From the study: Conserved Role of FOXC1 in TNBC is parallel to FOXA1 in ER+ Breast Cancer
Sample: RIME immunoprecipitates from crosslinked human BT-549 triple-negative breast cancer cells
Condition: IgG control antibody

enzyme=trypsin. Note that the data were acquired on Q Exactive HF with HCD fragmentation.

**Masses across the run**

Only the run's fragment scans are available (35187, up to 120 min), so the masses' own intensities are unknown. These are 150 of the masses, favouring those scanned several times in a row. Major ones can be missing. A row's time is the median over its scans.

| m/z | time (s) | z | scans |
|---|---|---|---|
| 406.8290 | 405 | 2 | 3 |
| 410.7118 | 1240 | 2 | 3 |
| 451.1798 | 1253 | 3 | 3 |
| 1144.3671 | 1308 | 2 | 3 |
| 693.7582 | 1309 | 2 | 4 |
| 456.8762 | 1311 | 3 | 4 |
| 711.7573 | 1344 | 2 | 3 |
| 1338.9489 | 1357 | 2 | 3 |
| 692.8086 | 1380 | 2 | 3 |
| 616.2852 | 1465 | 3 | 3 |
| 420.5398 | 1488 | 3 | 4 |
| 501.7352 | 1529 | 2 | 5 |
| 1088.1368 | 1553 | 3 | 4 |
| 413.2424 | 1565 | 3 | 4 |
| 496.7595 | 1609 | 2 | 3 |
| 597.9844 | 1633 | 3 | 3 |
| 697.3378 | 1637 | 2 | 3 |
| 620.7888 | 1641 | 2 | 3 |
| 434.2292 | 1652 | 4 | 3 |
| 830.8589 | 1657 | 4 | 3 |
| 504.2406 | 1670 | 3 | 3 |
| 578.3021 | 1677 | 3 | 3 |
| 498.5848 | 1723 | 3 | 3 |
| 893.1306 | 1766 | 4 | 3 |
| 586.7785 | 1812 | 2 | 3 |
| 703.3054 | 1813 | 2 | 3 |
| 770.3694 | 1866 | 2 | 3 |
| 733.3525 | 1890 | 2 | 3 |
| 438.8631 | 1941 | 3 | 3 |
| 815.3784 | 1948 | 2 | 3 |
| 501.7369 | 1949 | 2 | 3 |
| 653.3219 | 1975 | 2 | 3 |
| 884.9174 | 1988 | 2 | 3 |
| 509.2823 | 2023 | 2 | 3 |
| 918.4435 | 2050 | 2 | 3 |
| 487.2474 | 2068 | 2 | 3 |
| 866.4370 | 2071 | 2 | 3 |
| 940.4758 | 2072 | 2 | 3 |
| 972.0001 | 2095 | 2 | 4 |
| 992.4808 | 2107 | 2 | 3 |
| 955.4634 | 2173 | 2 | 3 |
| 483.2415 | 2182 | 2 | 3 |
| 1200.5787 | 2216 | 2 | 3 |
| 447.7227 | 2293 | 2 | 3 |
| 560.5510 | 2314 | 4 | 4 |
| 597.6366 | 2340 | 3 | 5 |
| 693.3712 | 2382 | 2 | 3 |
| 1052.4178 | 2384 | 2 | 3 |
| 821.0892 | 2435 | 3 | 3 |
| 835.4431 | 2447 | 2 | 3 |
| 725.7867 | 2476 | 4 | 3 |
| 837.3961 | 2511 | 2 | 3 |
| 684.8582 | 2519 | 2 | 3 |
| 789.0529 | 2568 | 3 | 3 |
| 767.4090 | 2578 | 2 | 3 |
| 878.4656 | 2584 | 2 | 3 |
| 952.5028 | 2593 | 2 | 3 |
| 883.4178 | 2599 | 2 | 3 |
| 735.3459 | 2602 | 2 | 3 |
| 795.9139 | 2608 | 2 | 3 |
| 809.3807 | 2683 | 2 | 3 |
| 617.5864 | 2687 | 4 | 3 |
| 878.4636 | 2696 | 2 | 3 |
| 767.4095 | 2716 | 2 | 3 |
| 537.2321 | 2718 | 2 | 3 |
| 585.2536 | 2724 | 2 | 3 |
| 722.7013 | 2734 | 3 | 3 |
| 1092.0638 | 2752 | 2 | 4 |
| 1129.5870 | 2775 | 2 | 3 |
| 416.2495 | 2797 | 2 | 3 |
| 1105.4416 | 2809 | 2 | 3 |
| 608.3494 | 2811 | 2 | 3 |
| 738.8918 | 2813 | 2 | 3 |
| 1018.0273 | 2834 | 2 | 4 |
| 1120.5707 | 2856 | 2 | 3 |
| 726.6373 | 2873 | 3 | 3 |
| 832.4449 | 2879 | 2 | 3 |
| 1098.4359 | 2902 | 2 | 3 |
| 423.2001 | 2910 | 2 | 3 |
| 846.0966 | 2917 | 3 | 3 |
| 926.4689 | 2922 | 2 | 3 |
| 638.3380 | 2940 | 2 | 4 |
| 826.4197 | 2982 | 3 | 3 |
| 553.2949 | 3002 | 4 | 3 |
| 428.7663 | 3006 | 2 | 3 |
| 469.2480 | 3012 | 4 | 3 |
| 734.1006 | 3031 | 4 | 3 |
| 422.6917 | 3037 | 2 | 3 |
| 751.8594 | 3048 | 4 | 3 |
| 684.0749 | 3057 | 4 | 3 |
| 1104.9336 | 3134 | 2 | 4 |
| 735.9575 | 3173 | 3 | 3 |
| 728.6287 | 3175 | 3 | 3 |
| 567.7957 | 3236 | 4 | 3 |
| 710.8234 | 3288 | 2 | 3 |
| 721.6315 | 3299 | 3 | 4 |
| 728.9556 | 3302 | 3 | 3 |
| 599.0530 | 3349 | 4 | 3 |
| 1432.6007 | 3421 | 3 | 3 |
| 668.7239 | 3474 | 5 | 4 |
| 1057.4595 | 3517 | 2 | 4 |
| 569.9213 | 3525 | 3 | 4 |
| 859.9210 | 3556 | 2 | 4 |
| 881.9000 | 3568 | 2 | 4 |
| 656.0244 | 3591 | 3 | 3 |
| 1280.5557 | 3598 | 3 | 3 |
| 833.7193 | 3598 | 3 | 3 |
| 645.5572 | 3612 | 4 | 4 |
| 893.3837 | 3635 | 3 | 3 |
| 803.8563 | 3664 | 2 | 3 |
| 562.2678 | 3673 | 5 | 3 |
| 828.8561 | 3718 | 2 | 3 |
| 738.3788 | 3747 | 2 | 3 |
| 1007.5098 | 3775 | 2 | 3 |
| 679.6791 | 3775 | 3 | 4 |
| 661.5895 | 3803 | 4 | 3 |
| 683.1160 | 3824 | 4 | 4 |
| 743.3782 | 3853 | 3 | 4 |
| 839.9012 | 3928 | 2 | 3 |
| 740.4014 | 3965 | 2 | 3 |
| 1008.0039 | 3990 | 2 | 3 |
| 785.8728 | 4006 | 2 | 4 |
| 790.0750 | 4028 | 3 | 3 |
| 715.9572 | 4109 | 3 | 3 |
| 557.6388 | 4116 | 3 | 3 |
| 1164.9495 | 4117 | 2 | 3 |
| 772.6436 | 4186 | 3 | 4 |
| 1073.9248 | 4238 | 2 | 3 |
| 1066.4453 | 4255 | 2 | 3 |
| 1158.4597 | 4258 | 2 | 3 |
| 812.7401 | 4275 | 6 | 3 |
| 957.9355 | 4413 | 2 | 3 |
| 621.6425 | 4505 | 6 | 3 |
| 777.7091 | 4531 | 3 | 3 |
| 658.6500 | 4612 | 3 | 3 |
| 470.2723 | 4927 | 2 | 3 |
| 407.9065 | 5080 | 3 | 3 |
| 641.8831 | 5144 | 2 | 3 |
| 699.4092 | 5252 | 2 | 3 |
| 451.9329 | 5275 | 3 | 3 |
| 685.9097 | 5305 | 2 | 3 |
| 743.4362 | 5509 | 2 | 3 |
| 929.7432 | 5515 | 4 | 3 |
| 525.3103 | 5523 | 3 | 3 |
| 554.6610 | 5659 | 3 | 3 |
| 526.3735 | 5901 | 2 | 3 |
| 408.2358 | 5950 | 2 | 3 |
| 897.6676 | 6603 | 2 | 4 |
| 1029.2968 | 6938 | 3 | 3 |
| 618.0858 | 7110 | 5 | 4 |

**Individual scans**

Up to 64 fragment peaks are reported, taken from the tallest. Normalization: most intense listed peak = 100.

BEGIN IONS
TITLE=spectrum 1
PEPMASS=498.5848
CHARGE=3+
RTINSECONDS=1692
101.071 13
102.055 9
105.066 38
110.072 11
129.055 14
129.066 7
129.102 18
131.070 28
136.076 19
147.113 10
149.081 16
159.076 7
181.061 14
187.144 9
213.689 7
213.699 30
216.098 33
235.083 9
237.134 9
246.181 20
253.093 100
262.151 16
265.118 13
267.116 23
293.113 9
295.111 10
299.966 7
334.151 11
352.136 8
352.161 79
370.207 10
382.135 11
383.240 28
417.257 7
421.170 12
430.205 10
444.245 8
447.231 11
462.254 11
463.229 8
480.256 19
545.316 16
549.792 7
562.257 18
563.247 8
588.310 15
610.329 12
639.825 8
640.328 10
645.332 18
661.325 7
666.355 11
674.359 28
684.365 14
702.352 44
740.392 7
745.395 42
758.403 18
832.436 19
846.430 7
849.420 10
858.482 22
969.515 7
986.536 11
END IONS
Rank 1: SQYEQLAEQNRK
Estimated confidence: almost certain, 99%
Source protein: Keratin, type I cytoskeletal 10 (KRT10, P13645) (or a close relative), a common contaminant
Matched peaks: 147.11 (y1) | 417.26 (y3) | 545.32 (y4) | 674.36 (y5) | 745.40 (y6) | 858.48 (y7) | 986.54 (y8) | 639.83 (y10^2+) | 216.10 (b2) | 129.10 (y1-H2O) | 969.52 (y8-NH3) | 101.07 (immonium Q) | 102.06 (immonium E) | 136.08 (immonium Y) | 640.33 (y10^2+ isotope)

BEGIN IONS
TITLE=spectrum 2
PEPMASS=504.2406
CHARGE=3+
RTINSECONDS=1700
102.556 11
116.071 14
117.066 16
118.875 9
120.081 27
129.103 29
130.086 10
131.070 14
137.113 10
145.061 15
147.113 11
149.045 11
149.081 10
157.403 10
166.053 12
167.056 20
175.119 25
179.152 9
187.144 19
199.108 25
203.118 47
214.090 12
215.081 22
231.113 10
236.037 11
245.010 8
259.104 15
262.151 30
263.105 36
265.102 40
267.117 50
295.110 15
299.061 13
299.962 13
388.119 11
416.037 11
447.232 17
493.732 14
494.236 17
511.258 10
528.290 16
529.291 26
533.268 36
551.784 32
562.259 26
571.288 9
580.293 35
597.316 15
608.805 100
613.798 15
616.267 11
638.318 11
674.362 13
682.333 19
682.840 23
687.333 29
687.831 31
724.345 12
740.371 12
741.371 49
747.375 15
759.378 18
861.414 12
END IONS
Rank 1: M(+15.99)FGGPGTASRPSSSR
Estimated confidence: almost certain, 99%
Source protein: Vimentin (VIM, P08670)
Matched peaks: 175.12 (y1) | 262.15 (y2) | 533.27 (y5) | 551.78 (y11^2+) | 580.29 (y12^2+) | 608.81 (y13^2+) | 682.33 (y14^2+) | 295.11 (b2) | 759.38 (y7-NH3) | 571.29 (y12-H2O^2+) | 231.11 (b2-CH4SO) | 267.12 (a2) | 120.08 (immonium F) | 682.84 (y14^2+ isotope)

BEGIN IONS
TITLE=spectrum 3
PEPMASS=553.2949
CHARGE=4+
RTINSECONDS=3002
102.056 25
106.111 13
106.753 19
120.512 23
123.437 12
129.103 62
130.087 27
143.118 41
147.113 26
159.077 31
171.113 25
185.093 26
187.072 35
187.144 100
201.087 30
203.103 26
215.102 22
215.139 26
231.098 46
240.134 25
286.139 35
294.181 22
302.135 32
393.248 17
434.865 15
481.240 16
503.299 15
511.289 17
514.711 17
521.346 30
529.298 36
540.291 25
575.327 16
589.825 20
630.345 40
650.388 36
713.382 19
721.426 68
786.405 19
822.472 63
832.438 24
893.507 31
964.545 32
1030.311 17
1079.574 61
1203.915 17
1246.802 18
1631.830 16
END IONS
Rank 1: TLKGETTTEAVDAATAEKVFK
Estimated confidence: almost certain, 99%
Source protein: Immunoglobulin G-binding protein G (spg, P06654, Streptococcus sp.), a common contaminant
Matched peaks: 147.11 (y1) | 294.18 (y2) | 393.25 (y3) | 521.35 (y4) | 650.39 (y5) | 721.43 (y6) | 822.47 (y7) | 893.51 (y8) | 964.55 (y9) | 1079.57 (y10) | 540.29 (y10^2+) | 589.83 (y11^2+) | 215.14 (b2) | 529.30 (b5) | 630.35 (b6) | 832.44 (b8) | 481.24 (b9^2+) | 129.10 (y1-H2O) | 130.09 (y1-NH3) | 511.29 (b5-H2O) | 713.38 (b7-H2O) | 187.14 (a2) | 143.12 (internal AV-CO) | 159.08 (internal GE-CO) | 171.11 (internal AV) | 185.09 (internal TT-H2O) | 187.07 (internal GE) | 201.09 (internal EA) | 203.10 (internal TT) | 215.10 (internal VD) | 231.10 (internal ET) | 286.14 (internal AVD) | 302.14 (internal TEA) | 102.06 (immonium E)

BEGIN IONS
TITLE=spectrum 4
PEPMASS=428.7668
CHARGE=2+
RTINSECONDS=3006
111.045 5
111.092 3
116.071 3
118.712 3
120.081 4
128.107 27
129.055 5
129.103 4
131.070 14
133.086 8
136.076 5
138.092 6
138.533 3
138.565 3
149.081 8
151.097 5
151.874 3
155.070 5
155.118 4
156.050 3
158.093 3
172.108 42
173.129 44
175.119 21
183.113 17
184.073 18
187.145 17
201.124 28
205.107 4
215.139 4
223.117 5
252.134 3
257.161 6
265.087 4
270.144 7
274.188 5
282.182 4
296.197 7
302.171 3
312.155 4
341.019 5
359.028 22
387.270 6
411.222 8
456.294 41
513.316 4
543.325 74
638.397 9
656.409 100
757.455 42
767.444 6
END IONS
Rank 1: VTIASLPR
Estimated confidence: highly likely, 90%
Source protein: Inositol 1,4,5-triphosphate receptor associated 2 (IRAG2, Q12912)
Matched peaks: 175.12 (y1) | 543.33 (y5) | 656.41 (y6) | 757.46 (y7) | 201.12 (b2) | 158.09 (y1-NH3) | 638.40 (y6-H2O) | 183.11 (b2-H2O) | 296.20 (b3-H2O) | 173.13 (a2) | 187.15 (internal TI-CO) | 215.14 (internal TI)

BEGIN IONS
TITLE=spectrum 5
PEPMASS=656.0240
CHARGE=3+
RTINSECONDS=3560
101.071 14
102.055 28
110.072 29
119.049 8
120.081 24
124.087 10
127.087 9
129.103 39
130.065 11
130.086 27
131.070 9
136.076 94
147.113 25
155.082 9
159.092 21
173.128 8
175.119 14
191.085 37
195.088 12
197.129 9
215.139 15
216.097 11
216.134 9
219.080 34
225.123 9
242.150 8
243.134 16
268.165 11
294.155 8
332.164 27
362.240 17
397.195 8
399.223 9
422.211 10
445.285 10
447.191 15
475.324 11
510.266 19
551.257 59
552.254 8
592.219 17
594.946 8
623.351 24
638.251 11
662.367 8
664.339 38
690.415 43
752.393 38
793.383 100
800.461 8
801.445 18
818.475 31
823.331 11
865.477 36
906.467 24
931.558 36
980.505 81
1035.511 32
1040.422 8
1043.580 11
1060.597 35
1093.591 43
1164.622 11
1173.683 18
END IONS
Rank 1: HGVQELEIELQSQLSKK
Estimated confidence: almost certain, 99%
Source protein: Keratin, type I cytoskeletal 9 (KRT9, P35527) (or a close relative), a common contaminant
Matched peaks: 147.11 (y1) | 362.24 (y3) | 475.32 (y4) | 690.42 (y6) | 818.48 (y7) | 931.56 (y8) | 1060.60 (y9) | 1173.68 (y10) | 195.09 (b2) | 294.16 (b3) | 422.21 (b4) | 551.26 (b5) | 664.34 (b6) | 793.38 (b7) | 397.20 (b7^2+) | 906.47 (b8) | 1035.51 (b9) | 129.10 (y1-H2O) | 130.09 (y1-NH3) | 800.46 (y7-H2O) | 801.45 (y7-NH3) | 1043.58 (y9-NH3) | 215.14 (internal EL-CO) | 216.10 (internal QS) | 216.13 (internal SK) | 225.12 (internal EL-H2O) | 242.15 (internal LQ) | 243.13 (internal EL) | 101.07 (immonium Q) | 102.06 (immonium E) | 110.07 (immonium H)

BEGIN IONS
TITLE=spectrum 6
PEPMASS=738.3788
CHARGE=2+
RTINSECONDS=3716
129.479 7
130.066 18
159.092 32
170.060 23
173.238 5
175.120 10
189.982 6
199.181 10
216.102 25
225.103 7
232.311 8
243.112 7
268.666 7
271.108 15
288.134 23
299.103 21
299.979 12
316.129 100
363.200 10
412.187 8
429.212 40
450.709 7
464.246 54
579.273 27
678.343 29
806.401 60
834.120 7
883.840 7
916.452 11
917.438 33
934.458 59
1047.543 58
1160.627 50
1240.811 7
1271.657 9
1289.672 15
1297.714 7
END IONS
Rank 1: WELLQQVDTSTR
Estimated confidence: almost certain, 99%
Source protein: Keratin, type II cytoskeletal 1 (KRT1, P04264) (or a close relative), a common contaminant
Matched peaks: 175.12 (y1) | 363.20 (y3) | 464.25 (y4) | 579.27 (y5) | 678.34 (y6) | 806.40 (y7) | 934.46 (y8) | 1047.54 (y9) | 1160.63 (y10) | 1289.67 (y11) | 316.13 (b2) | 429.21 (b3) | 916.45 (y8-H2O) | 917.44 (y8-NH3) | 1271.66 (y11-H2O) | 288.13 (a2) | 159.09 (immonium W)

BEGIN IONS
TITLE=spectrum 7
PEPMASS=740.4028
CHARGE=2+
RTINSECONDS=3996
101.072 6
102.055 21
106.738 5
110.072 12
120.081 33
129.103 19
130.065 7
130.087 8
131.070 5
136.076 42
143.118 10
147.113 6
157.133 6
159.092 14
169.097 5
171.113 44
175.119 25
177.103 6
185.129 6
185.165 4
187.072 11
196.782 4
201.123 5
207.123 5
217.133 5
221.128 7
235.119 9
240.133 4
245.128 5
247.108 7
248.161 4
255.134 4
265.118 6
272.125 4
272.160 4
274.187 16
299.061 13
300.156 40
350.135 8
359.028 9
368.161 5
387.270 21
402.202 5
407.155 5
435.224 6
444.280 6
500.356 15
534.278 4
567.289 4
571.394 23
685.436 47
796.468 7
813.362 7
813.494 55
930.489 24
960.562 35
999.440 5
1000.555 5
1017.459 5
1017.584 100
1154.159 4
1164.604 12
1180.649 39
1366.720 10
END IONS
Rank 1: LGEYGFQNALIVR
Estimated confidence: almost certain, 99%
Source protein: Albumin (ALB, P02769, Bos taurus), a common contaminant
Matched peaks: 175.12 (y1) | 274.19 (y2) | 387.27 (y3) | 500.36 (y4) | 571.39 (y5) | 685.44 (y6) | 813.49 (y7) | 960.56 (y8) | 1017.58 (y9) | 1180.65 (y10) | 1366.72 (y12) | 171.11 (b2) | 300.16 (b3) | 796.47 (y7-NH3) | 1000.56 (y9-NH3) | 143.12 (a2) | 272.16 (a3) | 157.13 (internal AL-CO) | 185.13 (internal AL) | 187.07 (internal GE) | 350.14 (internal GEY) | 368.16 (internal YGF) | 407.16 (internal GEYG) | 101.07 (immonium Q) | 102.06 (immonium E) | 120.08 (immonium F) | 136.08 (immonium Y)

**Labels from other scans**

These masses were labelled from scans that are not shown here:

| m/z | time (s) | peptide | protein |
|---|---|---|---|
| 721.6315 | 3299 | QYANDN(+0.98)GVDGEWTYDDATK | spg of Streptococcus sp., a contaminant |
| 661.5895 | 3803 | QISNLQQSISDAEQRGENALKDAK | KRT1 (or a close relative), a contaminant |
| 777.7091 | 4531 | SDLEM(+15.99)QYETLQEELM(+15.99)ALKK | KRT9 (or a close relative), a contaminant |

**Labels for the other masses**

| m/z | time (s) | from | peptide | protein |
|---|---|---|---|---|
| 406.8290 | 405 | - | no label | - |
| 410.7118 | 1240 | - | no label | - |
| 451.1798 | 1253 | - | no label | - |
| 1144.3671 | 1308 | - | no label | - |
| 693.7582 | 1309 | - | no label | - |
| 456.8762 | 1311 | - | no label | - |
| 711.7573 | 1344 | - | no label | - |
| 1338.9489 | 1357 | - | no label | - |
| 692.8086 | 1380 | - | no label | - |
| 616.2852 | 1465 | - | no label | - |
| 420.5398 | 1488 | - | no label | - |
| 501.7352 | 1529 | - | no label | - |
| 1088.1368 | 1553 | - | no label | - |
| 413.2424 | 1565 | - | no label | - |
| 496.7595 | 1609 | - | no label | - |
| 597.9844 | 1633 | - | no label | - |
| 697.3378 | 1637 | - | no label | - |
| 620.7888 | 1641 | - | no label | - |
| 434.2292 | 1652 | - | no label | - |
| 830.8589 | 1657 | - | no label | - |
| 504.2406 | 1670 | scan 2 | M(+15.99)FGGPGTASRPSSSR | VIM |
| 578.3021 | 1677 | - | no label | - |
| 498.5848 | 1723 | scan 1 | SQYEQLAEQNRK | KRT10 (or a close relative), a contaminant |
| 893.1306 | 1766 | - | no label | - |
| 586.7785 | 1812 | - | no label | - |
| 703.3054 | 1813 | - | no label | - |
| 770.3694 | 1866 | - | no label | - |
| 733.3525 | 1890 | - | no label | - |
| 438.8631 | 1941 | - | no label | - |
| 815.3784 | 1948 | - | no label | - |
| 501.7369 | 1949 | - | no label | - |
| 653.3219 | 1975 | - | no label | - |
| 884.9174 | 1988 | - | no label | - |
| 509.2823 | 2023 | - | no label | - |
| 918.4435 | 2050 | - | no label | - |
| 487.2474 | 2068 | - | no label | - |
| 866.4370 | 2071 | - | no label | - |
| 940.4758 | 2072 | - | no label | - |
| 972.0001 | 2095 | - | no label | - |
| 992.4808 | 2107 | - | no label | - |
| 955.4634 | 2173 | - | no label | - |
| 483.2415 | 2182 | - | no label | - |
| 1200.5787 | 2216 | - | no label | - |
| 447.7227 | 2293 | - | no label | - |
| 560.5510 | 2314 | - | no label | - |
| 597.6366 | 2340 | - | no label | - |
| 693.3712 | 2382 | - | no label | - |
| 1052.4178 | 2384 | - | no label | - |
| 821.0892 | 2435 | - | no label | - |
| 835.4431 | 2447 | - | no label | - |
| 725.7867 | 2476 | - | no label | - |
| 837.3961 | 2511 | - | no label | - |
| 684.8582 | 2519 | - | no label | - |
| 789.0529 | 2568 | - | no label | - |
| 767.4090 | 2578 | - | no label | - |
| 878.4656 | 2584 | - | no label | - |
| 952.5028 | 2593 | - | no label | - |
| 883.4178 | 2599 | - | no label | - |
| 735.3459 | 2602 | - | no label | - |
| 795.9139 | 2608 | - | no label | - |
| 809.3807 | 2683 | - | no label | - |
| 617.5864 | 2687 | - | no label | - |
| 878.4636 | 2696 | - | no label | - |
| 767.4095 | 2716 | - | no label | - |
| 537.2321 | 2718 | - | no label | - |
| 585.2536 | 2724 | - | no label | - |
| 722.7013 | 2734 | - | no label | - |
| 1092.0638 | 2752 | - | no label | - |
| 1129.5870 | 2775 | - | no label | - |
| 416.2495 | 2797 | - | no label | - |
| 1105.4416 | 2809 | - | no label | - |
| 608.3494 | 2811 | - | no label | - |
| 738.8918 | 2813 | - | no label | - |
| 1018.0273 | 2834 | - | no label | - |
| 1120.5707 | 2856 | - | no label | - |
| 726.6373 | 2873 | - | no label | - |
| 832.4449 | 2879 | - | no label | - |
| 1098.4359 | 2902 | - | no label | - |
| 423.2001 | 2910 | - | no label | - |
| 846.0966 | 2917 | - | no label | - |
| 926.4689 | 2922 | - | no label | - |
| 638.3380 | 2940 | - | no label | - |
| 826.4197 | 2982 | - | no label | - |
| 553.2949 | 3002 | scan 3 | TLKGETTTEAVDAATAEKVFK | spg of Streptococcus sp., a contaminant |
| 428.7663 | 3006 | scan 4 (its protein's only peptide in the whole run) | VTIASLPR | IRAG2 (rests on one peptide) |
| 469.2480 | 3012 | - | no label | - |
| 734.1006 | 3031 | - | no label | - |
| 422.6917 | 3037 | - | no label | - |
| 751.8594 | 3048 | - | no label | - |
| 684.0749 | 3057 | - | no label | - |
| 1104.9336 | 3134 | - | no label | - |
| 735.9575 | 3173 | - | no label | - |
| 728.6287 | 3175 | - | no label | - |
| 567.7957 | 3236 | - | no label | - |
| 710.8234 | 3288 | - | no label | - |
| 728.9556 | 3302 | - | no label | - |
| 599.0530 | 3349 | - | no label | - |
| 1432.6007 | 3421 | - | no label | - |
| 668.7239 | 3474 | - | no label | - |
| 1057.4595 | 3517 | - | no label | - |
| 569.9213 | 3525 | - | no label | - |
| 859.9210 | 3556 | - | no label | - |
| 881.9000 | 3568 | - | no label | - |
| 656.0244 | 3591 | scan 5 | HGVQELEIELQSQLSKK | KRT9 (or a close relative), a contaminant |
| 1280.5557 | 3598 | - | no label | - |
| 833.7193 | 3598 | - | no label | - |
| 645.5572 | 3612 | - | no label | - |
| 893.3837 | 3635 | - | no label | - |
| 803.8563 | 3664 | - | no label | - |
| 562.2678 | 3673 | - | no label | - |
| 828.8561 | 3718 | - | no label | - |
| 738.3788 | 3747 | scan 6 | WELLQQVDTSTR | KRT1 (or a close relative), a contaminant |
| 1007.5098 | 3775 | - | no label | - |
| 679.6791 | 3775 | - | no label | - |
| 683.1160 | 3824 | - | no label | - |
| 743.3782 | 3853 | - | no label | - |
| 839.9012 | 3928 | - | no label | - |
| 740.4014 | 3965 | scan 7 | LGEYGFQNALIVR | ALB of Bos taurus, a contaminant |
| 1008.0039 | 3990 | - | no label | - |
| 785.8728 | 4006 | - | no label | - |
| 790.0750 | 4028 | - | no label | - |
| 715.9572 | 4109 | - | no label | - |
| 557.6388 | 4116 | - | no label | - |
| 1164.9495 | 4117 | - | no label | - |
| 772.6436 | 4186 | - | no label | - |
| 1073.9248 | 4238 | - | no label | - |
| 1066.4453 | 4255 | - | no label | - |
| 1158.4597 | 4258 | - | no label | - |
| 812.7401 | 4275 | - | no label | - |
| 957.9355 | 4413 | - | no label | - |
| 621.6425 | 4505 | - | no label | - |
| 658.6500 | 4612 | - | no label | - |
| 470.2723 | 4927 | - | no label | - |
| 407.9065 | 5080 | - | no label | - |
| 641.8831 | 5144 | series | likely an ethoxylated polymer, one of a series with steps of C2H4O | - |
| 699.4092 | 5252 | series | likely an ethoxylated polymer, one of a series with steps of C2H4O | - |
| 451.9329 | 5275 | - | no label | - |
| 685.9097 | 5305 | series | likely an ethoxylated polymer, one of a series with steps of C2H4O | - |
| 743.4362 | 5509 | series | likely an ethoxylated polymer, one of a series with steps of C2H4O | - |
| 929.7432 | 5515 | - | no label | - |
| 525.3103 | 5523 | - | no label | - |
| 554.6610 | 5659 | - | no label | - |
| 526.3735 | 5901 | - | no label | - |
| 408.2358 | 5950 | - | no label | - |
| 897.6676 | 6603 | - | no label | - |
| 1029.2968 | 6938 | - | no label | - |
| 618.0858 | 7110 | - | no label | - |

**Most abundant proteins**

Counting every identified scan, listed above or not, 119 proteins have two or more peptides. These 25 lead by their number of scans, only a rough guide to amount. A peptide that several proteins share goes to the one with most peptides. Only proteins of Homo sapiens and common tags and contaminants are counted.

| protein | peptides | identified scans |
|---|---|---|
| Immunoglobulin G-binding protein G (spg, P06654, Streptococcus sp.), a common contaminant | 56 | 384 |
| Keratin, type II cytoskeletal 1 (KRT1, P04264), a common contaminant | 53 | 144 |
| Keratin, type I cytoskeletal 9 (KRT9, P35527), a common contaminant | 39 | 115 |
| Keratin, type I cytoskeletal 10 (KRT10, P13645), a common contaminant | 35 | 94 |
| Albumin (ALB, P02769, Bos taurus), a common contaminant | 21 | 67 |
| Keratin, type II cytoskeletal 2 epidermal (KRT2, P35908), a common contaminant | 34 | 65 |
| Vimentin (VIM, P08670) | 32 | 58 |
| Keratin, type I cytoskeletal 14 (KRT14, P02533), a common contaminant | 16 | 28 |
| Actin, cytoplasmic 2 (ACTG1, P63261) (or a close relative) | 14 | 26 |
| Keratin, type II cytoskeletal 5 (KRT5, P13647), a common contaminant | 12 | 24 |
| Keratin, type I cytoskeletal 16 (KRT16, P08779), a common contaminant | 11 | 18 |
| Prelamin-A/C (LMNA, P02545) | 16 | 16 |
| Desmoplakin (DSP, P15924) | 15 | 16 |
| Heat shock cognate 71 kDa protein (HSPA8, P11142) | 14 | 16 |
| Nucleolin (NCL, P19338) | 12 | 13 |
| Trypsin (P00761, Sus scrofa), a common contaminant | 4 | 13 |
| Myosin-9 (MYH9, P35579) | 12 | 12 |
| Keratin, type II cytoskeletal 6A (KRT6A, P02538), a common contaminant | 10 | 12 |
| Junction plakoglobin (JUP, P14923) | 10 | 11 |
| Heterogeneous nuclear ribonucleoproteins A2/B1 (HNRNPA2B1, P22626) | 10 | 11 |
| Heterogeneous nuclear ribonucleoprotein K (HNRNPK, P61978) | 9 | 11 |
| Histone H4 (H4C1, P62805) | 6 | 10 |
| Filamin-A (FLNA, P21333) | 9 | 9 |
| Heterogeneous nuclear ribonucleoprotein A1 (HNRNPA1, P09651) | 8 | 9 |
| Elongation factor 1-alpha 1 (EEF1A1, P68104) (or a close relative) | 7 | 8 |